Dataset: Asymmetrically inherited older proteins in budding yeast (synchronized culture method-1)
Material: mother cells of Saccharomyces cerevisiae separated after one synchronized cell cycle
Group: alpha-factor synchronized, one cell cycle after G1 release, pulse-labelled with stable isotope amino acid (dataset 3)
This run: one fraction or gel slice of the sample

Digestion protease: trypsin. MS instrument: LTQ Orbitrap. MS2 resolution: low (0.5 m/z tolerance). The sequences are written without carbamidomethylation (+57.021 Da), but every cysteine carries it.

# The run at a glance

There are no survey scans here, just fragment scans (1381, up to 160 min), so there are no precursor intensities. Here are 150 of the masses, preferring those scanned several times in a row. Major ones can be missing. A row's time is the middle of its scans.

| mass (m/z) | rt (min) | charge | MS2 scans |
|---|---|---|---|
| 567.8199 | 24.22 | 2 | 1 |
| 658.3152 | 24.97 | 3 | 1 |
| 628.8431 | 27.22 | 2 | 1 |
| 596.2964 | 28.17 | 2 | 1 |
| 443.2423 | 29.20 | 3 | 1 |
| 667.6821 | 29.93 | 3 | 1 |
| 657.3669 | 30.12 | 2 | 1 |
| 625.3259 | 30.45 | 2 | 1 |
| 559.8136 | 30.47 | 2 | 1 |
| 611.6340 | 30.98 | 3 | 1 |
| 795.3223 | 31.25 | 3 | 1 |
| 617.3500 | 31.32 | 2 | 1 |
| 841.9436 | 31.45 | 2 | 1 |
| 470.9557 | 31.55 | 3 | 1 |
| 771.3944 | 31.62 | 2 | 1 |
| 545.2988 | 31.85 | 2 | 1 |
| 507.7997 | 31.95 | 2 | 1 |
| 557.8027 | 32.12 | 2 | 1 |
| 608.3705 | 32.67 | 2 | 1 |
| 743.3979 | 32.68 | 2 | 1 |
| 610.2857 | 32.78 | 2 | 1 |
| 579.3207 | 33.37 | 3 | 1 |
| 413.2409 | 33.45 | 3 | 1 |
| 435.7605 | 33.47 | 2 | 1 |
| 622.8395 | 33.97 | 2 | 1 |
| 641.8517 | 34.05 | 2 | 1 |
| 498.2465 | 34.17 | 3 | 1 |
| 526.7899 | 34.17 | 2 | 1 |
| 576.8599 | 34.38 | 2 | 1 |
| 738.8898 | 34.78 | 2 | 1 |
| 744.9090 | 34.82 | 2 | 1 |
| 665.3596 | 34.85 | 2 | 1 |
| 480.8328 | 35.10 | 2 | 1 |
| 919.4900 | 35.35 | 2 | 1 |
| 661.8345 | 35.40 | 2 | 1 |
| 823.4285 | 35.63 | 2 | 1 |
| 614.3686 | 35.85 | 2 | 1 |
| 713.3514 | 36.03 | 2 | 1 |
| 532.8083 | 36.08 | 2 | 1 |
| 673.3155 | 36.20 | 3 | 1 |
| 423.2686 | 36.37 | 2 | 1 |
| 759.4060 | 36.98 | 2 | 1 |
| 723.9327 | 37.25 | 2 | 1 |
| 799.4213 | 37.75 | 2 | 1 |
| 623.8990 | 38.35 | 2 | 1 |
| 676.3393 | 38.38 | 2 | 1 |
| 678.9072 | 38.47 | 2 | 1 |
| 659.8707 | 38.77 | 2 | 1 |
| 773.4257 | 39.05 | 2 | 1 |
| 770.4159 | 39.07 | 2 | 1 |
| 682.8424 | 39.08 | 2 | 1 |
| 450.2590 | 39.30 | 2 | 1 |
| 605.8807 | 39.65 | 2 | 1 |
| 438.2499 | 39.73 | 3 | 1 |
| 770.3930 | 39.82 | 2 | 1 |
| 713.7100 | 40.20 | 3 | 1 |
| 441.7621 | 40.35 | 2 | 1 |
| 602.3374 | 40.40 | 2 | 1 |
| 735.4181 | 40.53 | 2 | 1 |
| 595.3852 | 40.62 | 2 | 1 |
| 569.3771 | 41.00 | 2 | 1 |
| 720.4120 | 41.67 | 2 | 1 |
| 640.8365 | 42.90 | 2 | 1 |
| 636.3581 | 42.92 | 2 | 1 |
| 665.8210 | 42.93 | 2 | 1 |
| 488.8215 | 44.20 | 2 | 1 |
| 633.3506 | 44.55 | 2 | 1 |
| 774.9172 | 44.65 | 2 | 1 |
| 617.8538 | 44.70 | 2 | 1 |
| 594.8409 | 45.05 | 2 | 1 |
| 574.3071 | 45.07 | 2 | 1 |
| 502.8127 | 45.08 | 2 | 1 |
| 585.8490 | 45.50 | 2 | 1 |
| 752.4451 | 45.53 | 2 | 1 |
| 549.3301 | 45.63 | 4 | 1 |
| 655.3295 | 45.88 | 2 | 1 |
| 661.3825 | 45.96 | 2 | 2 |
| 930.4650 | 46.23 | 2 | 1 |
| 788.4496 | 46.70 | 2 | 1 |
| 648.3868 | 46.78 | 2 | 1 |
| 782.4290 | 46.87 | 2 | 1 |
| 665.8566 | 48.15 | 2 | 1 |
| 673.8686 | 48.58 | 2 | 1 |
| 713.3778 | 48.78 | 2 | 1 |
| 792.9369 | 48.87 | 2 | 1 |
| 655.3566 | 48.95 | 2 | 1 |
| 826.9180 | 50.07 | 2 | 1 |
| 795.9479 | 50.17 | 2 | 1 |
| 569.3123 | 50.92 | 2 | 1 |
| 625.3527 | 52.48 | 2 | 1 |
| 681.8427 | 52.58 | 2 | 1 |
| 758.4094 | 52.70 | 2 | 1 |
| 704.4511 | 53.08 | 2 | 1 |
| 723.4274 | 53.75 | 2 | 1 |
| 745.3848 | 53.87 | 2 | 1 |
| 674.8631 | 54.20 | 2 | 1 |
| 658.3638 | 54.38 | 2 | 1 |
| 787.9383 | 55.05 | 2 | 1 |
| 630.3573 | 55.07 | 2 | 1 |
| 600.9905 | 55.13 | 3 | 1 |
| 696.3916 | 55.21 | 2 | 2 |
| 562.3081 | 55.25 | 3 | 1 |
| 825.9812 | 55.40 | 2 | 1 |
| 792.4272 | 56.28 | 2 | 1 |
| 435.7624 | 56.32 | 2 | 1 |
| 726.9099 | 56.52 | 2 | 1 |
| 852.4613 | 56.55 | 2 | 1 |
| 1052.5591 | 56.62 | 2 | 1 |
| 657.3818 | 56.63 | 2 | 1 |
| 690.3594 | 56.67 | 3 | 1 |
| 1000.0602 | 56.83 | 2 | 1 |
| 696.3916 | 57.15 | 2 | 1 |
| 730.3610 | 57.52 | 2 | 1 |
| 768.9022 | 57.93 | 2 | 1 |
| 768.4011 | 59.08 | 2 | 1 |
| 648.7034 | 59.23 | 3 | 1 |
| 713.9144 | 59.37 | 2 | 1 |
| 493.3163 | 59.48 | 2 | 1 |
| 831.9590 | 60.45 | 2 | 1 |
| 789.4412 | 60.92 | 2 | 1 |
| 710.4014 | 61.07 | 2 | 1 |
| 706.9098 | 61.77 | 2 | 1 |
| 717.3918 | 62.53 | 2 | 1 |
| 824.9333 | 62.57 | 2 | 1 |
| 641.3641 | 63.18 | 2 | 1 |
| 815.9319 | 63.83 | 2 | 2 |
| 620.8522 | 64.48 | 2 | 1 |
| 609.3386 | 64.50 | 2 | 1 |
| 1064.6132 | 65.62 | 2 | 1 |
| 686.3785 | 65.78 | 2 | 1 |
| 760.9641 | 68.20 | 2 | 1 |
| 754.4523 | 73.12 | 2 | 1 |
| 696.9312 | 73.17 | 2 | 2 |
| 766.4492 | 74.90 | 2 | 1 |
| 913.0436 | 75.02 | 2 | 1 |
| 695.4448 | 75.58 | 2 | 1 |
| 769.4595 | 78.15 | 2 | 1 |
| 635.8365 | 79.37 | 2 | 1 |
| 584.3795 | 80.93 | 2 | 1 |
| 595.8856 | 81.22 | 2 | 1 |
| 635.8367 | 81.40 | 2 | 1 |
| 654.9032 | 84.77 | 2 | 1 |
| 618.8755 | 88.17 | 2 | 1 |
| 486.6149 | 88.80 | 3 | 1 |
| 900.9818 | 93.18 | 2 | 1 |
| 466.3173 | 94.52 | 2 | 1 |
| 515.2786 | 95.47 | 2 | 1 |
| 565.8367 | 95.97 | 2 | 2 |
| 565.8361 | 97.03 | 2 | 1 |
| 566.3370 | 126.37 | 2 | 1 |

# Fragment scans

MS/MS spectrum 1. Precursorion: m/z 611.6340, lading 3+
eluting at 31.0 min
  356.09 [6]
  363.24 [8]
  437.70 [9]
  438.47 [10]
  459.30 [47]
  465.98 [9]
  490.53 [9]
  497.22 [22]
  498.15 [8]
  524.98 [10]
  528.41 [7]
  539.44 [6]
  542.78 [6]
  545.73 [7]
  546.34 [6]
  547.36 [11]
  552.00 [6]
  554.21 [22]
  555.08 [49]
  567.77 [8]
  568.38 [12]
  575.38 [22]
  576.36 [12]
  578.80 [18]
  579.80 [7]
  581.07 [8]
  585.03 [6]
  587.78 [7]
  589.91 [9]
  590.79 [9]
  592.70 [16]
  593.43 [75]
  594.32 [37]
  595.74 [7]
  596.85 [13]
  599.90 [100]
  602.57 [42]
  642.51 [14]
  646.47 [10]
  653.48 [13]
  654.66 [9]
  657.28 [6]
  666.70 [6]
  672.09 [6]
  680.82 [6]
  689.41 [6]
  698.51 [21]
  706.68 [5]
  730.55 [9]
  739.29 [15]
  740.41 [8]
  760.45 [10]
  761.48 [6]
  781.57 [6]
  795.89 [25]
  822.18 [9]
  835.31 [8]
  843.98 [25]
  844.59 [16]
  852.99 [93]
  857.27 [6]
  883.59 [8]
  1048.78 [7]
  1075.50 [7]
Identified fragments: y4 438.47, y5 +H 575.38, y6 +A 646.47, y7 +N 760.45, y10^2 +SSN 524.98, y13^2 +GLS 653.48, y15^2 +GD 739.29, y16^2 +I 795.89, y17^2 +N 852.99, b5 528.41, y15-H2O^2 730.55, y11^2 or b6-NH3 568.38, b7 or b14^2 698.51, b17^2 or y17-H2O^2 843.98, y7 isotope 761.48
First choice: KNIGDGLSSSNNAHSGFK
Estimated confidence: 0.99
Could also be: n/a

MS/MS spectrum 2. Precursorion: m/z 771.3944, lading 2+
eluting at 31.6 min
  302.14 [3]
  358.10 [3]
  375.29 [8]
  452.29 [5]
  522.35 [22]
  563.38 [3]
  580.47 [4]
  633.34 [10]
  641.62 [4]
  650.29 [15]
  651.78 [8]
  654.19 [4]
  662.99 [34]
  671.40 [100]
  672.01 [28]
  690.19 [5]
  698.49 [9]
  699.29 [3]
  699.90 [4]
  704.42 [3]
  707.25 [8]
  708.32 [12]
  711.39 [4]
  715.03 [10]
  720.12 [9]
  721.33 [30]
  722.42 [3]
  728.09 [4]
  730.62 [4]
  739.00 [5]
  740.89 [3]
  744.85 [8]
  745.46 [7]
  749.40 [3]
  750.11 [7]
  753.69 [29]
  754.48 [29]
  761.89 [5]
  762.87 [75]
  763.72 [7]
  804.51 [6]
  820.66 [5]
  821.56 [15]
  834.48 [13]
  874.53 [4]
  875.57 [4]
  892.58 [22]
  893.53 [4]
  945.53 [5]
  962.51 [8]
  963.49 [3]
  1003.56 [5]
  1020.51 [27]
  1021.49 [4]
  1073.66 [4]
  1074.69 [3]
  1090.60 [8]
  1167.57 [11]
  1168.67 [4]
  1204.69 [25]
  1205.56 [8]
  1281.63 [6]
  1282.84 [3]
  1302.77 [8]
Identified fragments: y3 +NNK 375.29, y4 +F 522.35, y5 +Q 650.29, y6 +A 721.33, y7 +L 834.48, y8 +Q 962.51, y9 +Q 1090.60, y10 +N 1204.69, y11^2 +H 671.40, y12^2 +S 715.03, b4 452.29, b6 +QQ 708.32, b7 +L 821.56, b8 +A 892.58, b9 +Q 1020.51, b10 +F 1167.57, b11 +N 1281.63, b12^2 +N 698.49, y3-NH3 358.10, y5-NH3 633.34, y6-NH3 704.42, y8-NH3 945.53, b5-NH3 563.38, b7-NH3 804.51, b8-H2O 874.53, b9-NH3 1003.56, p-H2O^2 762.87, y6 isotope 722.42, b8 isotope 893.53, y8 isotope 963.49, b9 isotope 1021.49, b10 isotope 1168.67, y10 isotope 1205.56
First choice: LSHNQQLAQFNNK
Estimated confidence: 0.99
Could also be: n/a

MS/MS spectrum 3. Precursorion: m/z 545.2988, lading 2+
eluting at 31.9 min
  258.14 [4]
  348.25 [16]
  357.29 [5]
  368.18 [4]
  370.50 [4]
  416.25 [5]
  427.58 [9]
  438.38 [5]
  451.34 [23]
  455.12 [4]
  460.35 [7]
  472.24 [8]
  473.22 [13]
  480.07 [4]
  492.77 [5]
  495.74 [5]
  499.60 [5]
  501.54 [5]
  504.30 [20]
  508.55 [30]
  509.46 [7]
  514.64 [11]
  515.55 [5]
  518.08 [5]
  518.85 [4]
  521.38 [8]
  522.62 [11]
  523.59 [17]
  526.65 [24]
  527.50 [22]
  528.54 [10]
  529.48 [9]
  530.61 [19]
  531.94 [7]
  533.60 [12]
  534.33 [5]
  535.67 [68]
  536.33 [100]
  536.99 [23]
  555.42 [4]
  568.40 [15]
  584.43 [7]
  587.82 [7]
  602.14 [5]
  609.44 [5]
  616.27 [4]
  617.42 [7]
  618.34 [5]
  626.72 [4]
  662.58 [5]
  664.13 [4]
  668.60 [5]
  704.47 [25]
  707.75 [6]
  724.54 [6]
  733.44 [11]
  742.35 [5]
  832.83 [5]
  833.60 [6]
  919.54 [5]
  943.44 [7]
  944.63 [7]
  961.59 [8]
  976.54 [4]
Identified fragments: y3 +SNK 348.25, y5 +GV 504.30, y6 +L 617.42, y7 +S 704.47, y9 +SQ 919.54, y10 +G 976.54, b3 +LGS 258.14, b5 +QS 473.22, b8 +LGV 742.35, b10 +SN 943.44, y9-H2O^2 451.34, b4-H2O 368.18, b6-H2O 568.40, b8-H2O 724.54, p-H2O^2 536.33
First choice: LGSQSLGVSNK
Estimated confidence: 0.99
Could also be: n/a

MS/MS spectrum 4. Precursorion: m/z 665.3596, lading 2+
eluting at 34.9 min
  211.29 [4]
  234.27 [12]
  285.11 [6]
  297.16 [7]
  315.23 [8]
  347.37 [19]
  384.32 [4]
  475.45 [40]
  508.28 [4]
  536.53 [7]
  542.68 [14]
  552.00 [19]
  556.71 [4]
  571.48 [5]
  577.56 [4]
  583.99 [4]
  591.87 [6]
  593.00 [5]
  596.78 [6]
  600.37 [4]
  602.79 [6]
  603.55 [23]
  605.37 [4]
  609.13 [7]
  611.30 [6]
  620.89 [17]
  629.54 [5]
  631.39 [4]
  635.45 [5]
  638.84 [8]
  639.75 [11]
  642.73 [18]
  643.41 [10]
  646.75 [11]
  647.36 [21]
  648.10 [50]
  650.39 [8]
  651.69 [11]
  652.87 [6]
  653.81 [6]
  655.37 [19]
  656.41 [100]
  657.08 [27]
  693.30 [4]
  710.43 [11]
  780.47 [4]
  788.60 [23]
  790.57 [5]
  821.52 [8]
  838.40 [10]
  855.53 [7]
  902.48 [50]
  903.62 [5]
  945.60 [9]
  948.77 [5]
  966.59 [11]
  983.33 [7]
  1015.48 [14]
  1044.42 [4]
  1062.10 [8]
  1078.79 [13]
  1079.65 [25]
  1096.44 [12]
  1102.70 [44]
Identified fragments: y2 +SK 234.27, y3 +I 347.37, y5 +GA 475.45, y6 +Q 603.55, y8 +NA 788.60, y9 +N 902.48, y10 +L 1015.48, y11 +S 1102.70, y11^2 552.00, y12^2 +N 609.13, b3 +LNS 315.23, b8 855.53, b11 +GAI 1096.44, b2-NH3 211.29, b3-H2O 297.16, b7-NH3 710.43, b8-NH3 838.40, b10-NH3 966.59, b11-H2O 1078.79, b11-NH3 1079.65, y9 isotope 903.62
First choice: LNSLNNAQGAISK
Estimated confidence: 0.99
Could also be: n/a

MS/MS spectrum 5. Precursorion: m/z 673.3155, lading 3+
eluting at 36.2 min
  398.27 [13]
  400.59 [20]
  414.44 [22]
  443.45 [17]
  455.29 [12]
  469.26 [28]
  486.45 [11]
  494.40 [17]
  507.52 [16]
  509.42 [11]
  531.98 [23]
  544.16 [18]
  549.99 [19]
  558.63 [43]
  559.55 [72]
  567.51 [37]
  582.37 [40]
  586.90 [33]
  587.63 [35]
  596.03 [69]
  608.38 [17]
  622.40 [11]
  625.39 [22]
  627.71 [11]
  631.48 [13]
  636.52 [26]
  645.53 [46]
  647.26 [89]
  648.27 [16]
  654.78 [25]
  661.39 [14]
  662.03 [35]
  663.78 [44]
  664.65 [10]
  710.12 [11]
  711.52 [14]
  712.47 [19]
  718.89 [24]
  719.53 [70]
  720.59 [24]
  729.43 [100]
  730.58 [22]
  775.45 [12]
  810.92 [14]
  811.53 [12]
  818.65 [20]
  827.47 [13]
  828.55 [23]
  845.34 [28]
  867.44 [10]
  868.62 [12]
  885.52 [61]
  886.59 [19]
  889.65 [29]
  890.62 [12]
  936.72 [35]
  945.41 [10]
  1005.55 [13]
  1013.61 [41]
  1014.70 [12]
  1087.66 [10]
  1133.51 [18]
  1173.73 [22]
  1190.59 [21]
Identified fragments: y3 +NHK 398.27, y4 +A 469.26, y5 +L 582.37, y6 +F 729.43, y7 +V 828.55, y8 +G 885.52, y8^2 443.45, y10 +GA 1013.61, y10^2 507.52, y11 +C 1173.73, y11^2 587.63, b5 647.26, b7 +PT 845.34, b8 +C 1005.55, b9^2 +G 531.98, b10 +A 1133.51, b10^2 567.51, b11 +G 1190.59, b11^2 596.03, b12^2 +V 645.53, b13^2 +F 718.89, b14^2 +L 775.45, b15^2 +A 810.92, b17^2 +NH 936.72, b5 isotope 648.27, y6 isotope 730.58, y8 isotope 886.59, y10 isotope 1014.70
First choice: RECSNPTCGAGVFLANHK
Estimated confidence: 0.99
Could also be: n/a

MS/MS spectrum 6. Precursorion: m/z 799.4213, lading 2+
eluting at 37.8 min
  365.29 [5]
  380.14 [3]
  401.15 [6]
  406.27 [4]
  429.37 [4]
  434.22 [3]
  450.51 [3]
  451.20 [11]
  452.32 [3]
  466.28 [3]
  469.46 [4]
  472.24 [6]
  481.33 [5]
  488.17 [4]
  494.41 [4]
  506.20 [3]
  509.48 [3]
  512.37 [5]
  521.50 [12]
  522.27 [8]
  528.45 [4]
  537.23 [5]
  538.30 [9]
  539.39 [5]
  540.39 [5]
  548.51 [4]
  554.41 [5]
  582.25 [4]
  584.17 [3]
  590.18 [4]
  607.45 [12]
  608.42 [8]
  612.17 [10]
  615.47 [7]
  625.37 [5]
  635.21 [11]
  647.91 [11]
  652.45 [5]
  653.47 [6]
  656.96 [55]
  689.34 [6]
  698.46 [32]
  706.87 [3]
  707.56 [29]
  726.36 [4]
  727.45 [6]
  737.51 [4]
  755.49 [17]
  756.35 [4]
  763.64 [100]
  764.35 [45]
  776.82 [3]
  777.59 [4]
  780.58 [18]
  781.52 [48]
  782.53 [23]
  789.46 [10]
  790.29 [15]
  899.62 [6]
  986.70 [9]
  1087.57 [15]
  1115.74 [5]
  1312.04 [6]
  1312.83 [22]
Identified fragments: y7 727.45, y9 +TA 899.62, y9^2 450.51, y10 +S 986.70, y11 +T 1087.57, y13 +PQ 1312.83, y13^2 656.96, y14^2 +T 707.56, b6 612.17, y5-H2O 509.48, y8-H2O 780.58, y8-NH3 781.52, y13-H2O^2 647.91, y14-H2O^2 698.46, b4-H2O 365.29, b5-NH3 494.41, p-H2O^2 790.29
First choice: SPTPQTSTASLSSVTK[Label:13C(6)]
Estimated confidence: 0.99
Could also be: n/a

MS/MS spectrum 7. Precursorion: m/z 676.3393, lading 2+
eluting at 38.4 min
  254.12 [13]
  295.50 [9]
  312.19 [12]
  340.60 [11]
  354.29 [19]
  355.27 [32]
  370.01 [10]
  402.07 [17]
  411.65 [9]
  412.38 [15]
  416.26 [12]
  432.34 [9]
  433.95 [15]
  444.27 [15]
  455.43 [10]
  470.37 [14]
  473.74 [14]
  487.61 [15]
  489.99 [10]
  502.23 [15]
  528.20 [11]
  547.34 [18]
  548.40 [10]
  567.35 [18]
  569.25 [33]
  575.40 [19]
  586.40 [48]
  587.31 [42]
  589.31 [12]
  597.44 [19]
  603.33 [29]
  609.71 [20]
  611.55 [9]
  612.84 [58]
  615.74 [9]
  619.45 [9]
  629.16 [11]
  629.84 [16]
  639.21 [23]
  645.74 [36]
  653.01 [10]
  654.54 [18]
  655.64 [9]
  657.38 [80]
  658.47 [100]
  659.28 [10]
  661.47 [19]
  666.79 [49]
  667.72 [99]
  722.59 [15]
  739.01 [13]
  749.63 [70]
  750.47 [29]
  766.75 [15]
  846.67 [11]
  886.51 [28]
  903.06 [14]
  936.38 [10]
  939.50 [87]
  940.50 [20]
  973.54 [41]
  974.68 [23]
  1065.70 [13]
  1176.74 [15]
Identified fragments: y3 +QIR 416.26, y5 +GI 586.40, y6 +Y 749.63, y7 +H 886.51, y8 +S 973.54, b6 603.33, b9 +YGI 936.38, p-H2O^2 667.72, y6 isotope 750.47, y8 isotope 974.68
First choice: GASYSHYGIQIR
Estimated confidence: 0.99
Could also be: n/a

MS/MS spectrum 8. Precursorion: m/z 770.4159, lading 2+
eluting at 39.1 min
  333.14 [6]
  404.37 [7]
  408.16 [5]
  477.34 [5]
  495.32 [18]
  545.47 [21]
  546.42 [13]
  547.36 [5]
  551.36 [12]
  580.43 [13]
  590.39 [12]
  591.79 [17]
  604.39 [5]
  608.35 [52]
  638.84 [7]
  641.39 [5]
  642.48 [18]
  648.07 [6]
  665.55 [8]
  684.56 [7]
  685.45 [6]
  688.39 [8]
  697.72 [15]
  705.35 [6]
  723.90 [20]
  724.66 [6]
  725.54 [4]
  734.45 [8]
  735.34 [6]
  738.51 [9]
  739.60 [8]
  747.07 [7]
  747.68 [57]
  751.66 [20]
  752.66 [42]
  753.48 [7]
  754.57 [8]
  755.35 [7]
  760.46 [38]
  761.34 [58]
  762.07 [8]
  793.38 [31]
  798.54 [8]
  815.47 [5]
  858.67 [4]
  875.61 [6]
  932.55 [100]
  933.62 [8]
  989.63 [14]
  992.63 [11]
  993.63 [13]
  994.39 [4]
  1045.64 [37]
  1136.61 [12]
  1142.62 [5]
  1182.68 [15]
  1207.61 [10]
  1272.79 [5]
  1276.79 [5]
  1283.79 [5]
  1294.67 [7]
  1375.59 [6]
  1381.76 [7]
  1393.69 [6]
Identified fragments: y4 404.37, y5 +F 551.36, y7 +PV 747.68, y8 +Q 875.61, y9 +G 932.55, y10 +L 1045.64, y11 +H 1182.68, y11^2 591.79, y12 +T 1283.79, y12^2 642.48, b5 495.32, b6 +L 608.35, b8 +GQ 793.38, b10 +PV 989.63, b11 +F 1136.61, b12 +A 1207.61, b12^2 604.39, b13 +S 1294.67, b5-H2O 477.34, b6-H2O 590.39, b13-H2O 1276.79, a6 580.43, p-H2O^2 761.34, y9 isotope 933.62
First choice: AGQTHLGQPVFASVK
Estimated confidence: 0.99
Could also be: n/a

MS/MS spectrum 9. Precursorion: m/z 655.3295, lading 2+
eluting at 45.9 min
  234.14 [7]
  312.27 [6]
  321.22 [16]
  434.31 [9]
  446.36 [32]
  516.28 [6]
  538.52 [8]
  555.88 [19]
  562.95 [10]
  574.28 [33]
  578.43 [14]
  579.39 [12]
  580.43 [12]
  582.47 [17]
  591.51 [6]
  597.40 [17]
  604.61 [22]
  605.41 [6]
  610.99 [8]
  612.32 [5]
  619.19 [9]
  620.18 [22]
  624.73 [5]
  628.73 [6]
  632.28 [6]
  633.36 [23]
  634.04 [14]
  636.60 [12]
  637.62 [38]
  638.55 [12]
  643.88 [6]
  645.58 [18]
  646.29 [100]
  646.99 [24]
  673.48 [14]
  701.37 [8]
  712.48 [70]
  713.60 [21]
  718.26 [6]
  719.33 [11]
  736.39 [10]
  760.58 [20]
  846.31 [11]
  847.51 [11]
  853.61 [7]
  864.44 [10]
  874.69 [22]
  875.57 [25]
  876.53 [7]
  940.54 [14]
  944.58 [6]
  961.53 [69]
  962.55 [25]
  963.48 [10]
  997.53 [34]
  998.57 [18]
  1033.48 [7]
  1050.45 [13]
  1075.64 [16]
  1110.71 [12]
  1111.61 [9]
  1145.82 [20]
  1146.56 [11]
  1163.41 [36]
Identified fragments: y3 +WIK 446.36, y4 +Q 574.28, y5 +V 673.48, y6 +S 760.58, y7 +N 874.69, y8 +S 961.53, y9^2 +Y 562.95, y10^2 +G 591.51, b7 637.62, b8 +V 736.39, b9 +Q 864.44, b10 +W 1050.45, b11 +I 1163.41, y8-NH3 944.58, b7-H2O 619.19, b8-H2O 718.26, b8-NH3 719.33, b9-H2O 846.31, b10-NH3 1033.48, b11-NH3 1146.56, a4 321.22, y11^2 or b7-NH3 620.18, p-H2O^2 646.29, b7 isotope 638.55, y8 isotope 962.55
First choice: AGGYSNSVQWIK
Estimated confidence: 0.99
Could also be: n/a

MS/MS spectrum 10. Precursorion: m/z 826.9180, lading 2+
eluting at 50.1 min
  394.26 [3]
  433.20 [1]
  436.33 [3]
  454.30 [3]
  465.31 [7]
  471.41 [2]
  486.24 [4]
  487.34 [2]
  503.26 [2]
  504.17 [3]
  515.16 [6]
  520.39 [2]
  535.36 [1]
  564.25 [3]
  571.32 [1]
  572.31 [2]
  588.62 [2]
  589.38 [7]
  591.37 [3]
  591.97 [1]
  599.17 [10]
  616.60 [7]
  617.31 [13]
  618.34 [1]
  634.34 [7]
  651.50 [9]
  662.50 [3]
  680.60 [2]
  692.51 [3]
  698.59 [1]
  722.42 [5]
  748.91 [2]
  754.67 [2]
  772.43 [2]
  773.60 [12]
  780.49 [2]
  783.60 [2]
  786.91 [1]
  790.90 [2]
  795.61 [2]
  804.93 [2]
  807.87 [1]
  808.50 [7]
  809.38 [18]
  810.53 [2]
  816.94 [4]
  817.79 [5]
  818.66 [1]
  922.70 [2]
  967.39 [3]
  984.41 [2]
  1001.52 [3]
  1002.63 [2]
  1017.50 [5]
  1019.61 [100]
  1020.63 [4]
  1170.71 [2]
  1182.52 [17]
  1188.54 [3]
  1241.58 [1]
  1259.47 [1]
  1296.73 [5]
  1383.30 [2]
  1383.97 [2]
Identified fragments: y3 +CSK 394.26, y4 +A 465.31, y5 +V 564.25, y6 +S 651.50, y7 +A 722.42, y8 +S 809.38, y10 +PL 1019.61, y11 +Y 1182.52, y12 +N 1296.73, y13^2 +S 692.51, b12 1188.54, y10-H2O 1001.52, b5-NH3 454.30, b6-NH3 617.31, b12-H2O 1170.71, b6-NH3 isotope 618.34, y8 isotope 810.53, y10 isotope 1020.63
First choice: VGLSNYPLSASVACSK
Estimated confidence: 0.99
Could also be: n/a

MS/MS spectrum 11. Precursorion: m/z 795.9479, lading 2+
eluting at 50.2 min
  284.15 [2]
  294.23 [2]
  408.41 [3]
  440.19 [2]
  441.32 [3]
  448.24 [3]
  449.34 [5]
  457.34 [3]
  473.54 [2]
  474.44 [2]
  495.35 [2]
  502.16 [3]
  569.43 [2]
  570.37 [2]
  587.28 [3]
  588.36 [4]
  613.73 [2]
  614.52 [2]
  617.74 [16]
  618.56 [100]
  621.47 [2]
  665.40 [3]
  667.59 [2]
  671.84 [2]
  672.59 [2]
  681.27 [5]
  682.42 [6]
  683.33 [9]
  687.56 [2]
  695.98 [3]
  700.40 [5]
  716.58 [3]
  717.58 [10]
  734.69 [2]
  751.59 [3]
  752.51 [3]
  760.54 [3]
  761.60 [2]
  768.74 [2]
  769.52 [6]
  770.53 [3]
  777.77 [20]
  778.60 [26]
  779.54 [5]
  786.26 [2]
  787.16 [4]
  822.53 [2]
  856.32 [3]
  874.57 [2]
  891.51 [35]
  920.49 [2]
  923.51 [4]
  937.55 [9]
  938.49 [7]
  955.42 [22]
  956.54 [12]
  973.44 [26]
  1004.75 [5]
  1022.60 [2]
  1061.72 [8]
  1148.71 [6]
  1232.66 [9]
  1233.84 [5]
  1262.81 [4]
Identified fragments: y2 +LR[Label:13C(6)] 294.23, y3 +N 408.41, y5 +PI 618.56, y6 +V 717.58, y8 +SS 891.51, y9 +I 1004.75, y10 +G 1061.72, y11 +S 1148.71, y12 +N 1262.81, y13^2 +A 667.59, y14^2 +G 695.98, b7 587.28, b11 973.44, b8-H2O 682.42, b8-NH3 683.33, b9-H2O 769.52, b10-H2O 856.32, b11-H2O 955.42, a6 502.16
First choice: VTGANSGISSVPINLR[Label:13C(6)]
Estimated confidence: 0.99
Could also be: n/a

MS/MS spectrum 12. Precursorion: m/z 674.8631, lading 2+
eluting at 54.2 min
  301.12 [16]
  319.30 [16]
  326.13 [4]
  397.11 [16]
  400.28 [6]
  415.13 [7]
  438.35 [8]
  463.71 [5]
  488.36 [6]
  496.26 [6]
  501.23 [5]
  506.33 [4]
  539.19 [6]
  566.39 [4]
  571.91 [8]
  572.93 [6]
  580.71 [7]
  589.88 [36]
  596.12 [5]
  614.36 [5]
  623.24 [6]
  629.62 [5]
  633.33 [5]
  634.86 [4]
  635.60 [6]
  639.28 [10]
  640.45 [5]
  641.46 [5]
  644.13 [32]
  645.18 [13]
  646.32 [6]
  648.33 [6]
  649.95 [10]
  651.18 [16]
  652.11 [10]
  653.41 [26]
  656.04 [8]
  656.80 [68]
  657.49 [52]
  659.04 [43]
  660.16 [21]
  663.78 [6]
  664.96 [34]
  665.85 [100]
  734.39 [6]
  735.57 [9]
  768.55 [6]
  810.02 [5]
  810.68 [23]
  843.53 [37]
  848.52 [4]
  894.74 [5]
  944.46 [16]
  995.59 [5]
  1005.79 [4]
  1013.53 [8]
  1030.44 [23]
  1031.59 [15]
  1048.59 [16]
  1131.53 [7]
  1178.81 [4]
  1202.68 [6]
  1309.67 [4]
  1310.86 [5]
Identified fragments: y4 438.35, y5 +Q 566.39, y7 +YN 843.53, y8 +T 944.46, y10^2 +FS 589.88, b5 506.33, y9-H2O 1013.53, b5-H2O 488.36, b6-H2O 651.18, a6 641.46, p-H2O^2 665.85
First choice: GIFSTYNQLTAK[Label:13C(6)]
Estimated confidence: 0.99
Could also be: n/a

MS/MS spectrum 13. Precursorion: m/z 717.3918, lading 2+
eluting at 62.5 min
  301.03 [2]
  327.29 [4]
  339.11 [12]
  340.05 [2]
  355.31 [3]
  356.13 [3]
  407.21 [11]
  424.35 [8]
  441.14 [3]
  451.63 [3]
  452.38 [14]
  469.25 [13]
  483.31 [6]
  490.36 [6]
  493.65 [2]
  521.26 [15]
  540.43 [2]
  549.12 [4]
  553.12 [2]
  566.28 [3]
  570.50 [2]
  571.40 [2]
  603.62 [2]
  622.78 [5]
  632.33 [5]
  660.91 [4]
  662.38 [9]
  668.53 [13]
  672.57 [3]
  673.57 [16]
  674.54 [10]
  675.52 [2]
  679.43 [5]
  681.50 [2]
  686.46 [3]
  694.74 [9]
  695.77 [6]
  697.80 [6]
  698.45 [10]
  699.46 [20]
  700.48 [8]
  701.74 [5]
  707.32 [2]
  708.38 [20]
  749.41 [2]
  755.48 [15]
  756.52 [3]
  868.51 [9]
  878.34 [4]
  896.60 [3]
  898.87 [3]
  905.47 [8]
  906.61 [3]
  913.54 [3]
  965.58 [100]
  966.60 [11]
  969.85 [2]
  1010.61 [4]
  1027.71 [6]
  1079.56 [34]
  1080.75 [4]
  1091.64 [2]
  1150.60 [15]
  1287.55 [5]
Identified fragments: y3 +PYK 407.21, y4 +N 521.26, y5 +F 668.53, y6 +S 755.48, y7 +I 868.51, y8 +P 965.58, y8^2 483.31, y9 +N 1079.56, y9^2 540.43, y10 +A 1150.60, y11^2 +I 632.33, y12^2 +G 660.91, b4 355.31, b5 +N 469.25, b6 +P 566.28, b7 +I 679.43, b9 +SF 913.54, b10 +N 1027.71, b12 +PY 1287.55, b5-NH3 452.38, b7-NH3 662.38, b8-NH3 749.41, b9-NH3 896.60, b10-NH3 1010.61, a4 327.29, p-H2O^2 708.38, y6 isotope 756.52, y8 isotope 966.60, y9 isotope 1080.75
First choice: LGIANPISFNPYK
Estimated confidence: 0.99
Could also be: n/a

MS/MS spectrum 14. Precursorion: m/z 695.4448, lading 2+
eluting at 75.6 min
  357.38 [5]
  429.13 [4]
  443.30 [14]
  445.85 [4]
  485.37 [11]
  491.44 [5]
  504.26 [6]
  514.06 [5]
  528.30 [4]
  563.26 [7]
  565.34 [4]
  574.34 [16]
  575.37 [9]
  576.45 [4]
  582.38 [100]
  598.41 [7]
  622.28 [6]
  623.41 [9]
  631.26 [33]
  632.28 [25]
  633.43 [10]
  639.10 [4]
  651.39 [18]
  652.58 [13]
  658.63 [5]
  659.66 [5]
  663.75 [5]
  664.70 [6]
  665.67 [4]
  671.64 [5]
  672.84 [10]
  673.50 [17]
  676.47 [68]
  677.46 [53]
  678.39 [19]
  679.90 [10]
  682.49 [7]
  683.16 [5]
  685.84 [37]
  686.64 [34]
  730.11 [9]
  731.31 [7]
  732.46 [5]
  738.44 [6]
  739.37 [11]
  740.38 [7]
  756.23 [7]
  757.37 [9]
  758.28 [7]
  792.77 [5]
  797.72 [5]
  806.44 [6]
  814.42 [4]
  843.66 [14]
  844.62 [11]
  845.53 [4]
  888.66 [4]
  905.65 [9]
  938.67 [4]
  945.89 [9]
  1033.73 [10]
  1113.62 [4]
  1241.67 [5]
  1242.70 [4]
Identified fragments: y3 +PIK 357.38, y4 +Q 485.37, y5 +L 598.41, y8 +INI 938.67, y10^2 +PQ 582.38, y11^2 +L 639.10, b5 565.34, b8 +NIL 905.65, b9 +Q 1033.73, b8-NH3 888.66, b10-NH3 1113.62, a6 651.39
First choice: LLPQINILQPIK
Estimated confidence: 0.99
Could also be: n/a

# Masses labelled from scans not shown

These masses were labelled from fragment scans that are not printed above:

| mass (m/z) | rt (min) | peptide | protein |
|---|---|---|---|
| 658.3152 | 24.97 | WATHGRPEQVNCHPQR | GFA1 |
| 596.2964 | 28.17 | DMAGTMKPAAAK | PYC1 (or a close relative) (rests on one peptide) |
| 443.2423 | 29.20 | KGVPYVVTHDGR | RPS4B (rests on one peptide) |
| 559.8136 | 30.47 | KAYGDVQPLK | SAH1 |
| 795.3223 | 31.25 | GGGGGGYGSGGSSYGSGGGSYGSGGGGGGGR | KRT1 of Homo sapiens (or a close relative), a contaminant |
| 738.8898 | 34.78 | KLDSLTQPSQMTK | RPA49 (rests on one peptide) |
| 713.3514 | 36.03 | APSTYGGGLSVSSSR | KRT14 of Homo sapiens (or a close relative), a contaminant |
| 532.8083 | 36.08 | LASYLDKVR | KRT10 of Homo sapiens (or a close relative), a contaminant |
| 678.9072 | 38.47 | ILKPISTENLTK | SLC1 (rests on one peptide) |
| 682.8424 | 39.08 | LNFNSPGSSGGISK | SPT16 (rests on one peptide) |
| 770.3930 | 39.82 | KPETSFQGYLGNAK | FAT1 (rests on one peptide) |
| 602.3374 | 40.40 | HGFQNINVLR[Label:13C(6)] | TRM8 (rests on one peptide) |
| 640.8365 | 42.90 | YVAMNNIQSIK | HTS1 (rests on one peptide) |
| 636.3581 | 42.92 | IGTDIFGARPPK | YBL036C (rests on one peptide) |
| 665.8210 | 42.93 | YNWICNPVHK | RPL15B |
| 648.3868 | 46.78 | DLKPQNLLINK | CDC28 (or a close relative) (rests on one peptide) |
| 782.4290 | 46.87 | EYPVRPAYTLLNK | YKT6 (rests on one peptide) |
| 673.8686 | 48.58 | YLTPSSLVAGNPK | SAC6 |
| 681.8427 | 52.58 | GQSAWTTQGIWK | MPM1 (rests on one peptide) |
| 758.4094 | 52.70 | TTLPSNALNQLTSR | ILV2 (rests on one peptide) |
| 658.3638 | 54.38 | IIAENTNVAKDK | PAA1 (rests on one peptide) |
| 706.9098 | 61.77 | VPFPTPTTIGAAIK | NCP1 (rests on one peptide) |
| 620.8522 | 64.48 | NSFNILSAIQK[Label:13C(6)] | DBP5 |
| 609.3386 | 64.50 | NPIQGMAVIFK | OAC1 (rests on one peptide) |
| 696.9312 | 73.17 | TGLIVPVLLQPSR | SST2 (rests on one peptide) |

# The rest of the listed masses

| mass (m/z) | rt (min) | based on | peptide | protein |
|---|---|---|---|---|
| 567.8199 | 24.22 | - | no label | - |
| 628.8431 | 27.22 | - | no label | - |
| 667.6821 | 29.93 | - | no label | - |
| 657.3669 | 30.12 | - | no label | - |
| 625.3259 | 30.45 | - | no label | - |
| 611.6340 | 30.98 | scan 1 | KNIGDGLSSSNNAHSGFK | VMA13 |
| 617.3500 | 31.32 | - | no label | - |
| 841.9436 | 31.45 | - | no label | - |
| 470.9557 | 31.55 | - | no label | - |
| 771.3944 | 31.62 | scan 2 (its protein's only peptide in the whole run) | LSHNQQLAQFNNK | PAM17 (rests on one peptide) |
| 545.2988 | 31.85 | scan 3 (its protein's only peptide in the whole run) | LGSQSLGVSNK | PUP3 (rests on one peptide) |
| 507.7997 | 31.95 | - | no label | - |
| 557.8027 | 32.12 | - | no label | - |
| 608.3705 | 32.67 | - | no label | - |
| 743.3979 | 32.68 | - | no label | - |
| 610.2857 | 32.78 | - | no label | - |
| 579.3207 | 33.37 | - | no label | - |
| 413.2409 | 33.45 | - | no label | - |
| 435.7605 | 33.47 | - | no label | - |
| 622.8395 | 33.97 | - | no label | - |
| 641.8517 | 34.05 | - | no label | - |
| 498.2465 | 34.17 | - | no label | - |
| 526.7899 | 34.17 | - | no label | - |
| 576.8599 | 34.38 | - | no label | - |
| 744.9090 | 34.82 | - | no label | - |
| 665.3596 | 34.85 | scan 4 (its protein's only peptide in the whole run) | LNSLNNAQGAISK | EMC5 (rests on one peptide) |
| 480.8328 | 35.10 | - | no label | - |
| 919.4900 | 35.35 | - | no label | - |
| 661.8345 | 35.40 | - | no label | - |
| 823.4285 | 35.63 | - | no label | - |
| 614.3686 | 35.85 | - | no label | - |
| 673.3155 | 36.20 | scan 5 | RECSNPTCGAGVFLANHK | RPS31 |
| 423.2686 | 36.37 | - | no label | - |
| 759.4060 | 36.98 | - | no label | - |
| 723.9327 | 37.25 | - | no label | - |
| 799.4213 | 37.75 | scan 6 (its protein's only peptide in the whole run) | SPTPQTSTASLSSVTK[Label:13C(6)] | INP53 (rests on one peptide) |
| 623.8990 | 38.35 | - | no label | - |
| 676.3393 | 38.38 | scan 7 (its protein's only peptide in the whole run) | GASYSHYGIQIR | RPA135 (rests on one peptide) |
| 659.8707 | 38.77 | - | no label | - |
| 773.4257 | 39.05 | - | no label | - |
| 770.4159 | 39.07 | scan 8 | AGQTHLGQPVFASVK | LSC1 |
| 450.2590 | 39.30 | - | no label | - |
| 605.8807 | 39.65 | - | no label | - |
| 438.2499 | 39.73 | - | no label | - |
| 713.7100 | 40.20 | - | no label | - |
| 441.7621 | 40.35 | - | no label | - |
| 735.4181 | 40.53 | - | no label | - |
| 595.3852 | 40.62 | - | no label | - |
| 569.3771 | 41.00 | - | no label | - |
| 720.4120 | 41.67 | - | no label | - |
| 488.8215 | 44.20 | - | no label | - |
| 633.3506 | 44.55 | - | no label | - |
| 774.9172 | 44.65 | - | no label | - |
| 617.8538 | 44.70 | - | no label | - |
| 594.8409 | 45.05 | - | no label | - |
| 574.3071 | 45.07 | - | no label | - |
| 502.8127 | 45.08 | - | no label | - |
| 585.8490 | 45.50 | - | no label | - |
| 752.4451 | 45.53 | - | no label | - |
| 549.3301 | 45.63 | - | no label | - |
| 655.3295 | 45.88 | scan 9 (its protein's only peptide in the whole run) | AGGYSNSVQWIK | YOL098C (rests on one peptide) |
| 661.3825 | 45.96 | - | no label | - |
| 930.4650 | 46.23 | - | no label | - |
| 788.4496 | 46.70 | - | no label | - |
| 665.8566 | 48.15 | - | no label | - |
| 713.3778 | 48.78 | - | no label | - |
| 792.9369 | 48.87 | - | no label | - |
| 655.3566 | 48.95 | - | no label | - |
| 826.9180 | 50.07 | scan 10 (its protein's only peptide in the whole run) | VGLSNYPLSASVACSK | EMG1 (rests on one peptide) |
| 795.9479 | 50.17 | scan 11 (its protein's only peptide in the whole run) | VTGANSGISSVPINLR[Label:13C(6)] | VPS1 (rests on one peptide) |
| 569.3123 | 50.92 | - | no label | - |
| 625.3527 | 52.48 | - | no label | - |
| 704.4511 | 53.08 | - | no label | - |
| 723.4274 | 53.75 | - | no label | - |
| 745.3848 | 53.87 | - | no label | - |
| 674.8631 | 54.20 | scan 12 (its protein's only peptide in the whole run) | GIFSTYNQLTAK[Label:13C(6)] | YET1 (rests on one peptide) |
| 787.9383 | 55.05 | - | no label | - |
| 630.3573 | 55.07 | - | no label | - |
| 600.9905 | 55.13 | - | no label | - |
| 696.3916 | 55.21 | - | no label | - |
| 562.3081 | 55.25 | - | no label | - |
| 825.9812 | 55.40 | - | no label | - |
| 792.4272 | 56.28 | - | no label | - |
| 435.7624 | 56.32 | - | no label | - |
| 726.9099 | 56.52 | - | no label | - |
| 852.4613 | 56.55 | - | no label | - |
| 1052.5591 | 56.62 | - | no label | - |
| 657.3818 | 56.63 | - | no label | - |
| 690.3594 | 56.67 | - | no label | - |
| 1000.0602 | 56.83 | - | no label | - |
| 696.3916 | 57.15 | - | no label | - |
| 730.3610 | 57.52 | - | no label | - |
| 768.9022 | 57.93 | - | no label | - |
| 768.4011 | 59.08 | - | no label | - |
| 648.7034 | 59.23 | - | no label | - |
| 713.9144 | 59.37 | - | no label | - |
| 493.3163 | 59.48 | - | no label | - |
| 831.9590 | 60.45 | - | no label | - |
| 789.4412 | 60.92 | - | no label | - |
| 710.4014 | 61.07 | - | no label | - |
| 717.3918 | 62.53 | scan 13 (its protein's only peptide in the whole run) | LGIANPISFNPYK | GSF2 (rests on one peptide) |
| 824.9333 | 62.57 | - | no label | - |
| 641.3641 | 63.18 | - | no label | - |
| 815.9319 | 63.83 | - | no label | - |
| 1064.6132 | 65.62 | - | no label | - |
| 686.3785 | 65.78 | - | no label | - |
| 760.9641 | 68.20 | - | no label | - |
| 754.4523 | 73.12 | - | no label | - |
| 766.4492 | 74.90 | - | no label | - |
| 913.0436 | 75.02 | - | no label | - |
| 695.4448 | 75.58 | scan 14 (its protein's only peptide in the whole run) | LLPQINILQPIK | RPC40 (rests on one peptide) |
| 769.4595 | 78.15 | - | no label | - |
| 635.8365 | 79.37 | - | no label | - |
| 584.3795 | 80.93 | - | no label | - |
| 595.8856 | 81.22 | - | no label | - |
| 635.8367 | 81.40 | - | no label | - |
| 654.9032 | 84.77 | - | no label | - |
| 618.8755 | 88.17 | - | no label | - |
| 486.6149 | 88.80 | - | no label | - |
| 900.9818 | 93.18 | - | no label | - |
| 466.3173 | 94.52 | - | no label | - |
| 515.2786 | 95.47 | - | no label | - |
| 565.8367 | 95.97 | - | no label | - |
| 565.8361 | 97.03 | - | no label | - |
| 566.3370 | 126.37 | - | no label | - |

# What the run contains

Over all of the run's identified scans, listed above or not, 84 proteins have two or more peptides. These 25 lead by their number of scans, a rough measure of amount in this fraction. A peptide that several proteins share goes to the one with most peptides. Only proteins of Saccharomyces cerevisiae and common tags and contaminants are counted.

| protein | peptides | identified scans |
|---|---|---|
| Elongation factor 1-alpha (TEF1, P02994) | 2 | 55 |
| Glyceraldehyde-3-phosphate dehydrogenase 2 (TDH2, P00358) (or a close relative) | 2 | 47 |
| Alcohol dehydrogenase 1 (ADH1, P00330) | 2 | 43 |
| Pyruvate decarboxylase isozyme 1 (PDC1, P06169) | 2 | 38 |
| Small ribosomal subunit protein uS13A (RPS18A, P0CX55) | 2 | 34 |
| Peptidyl-prolyl cis-trans isomerase (CPR1, P14832) | 2 | 29 |
| Pyruvate kinase 1 (CDC19, P00549) | 3 | 28 |
| Fructose-bisphosphate aldolase (FBA1, P14540) | 3 | 16 |
| Large ribosomal subunit protein uL4A (RPL4A, P10664) | 3 | 12 |
| Triosephosphate isomerase (TPI1, P00942) | 2 | 12 |
| Large ribosomal subunit protein uL15 (RPL28, P02406) | 2 | 10 |
| Import motor subunit, mitochondrial (SSC1, P0CS90) | 2 | 10 |
| Fatty acid synthase subunit alpha (FAS2, P19097) | 6 | 7 |
| Fatty acid synthase subunit beta (FAS1, P07149) | 6 | 7 |
| Large ribosomal subunit protein uL30A (RPL7A, P05737) (or a close relative) | 3 | 7 |
| Cell division control protein 48 (CDC48, P25694) | 5 | 5 |
| Putative proline--tRNA ligase YHR020W (YHR020W, P38708) | 4 | 5 |
| Keratin, type II cytoskeletal 1 (KRT1, P04264, Homo sapiens), a common contaminant | 4 | 5 |
| Polyadenylate-binding protein, cytoplasmic and nuclear (PAB1, P04147) | 3 | 5 |
| Acetyl-CoA carboxylase (ACC1, Q00955) | 4 | 4 |
| Oxysterol-binding protein homolog 4 (KES1, P35844) | 4 | 4 |
| Multifunctional protein URA2 (URA2, P07259) | 4 | 4 |
| Nuclear segregation protein BFR1 (BFR1, P38934) | 3 | 4 |
| Small ribosomal subunit protein eS17B (RPS17B, P14127) (or a close relative) | 3 | 4 |
| 5-methyltetrahydropteroyltriglutamate--homocysteine methyltransferase (MET6, P05694) | 3 | 4 |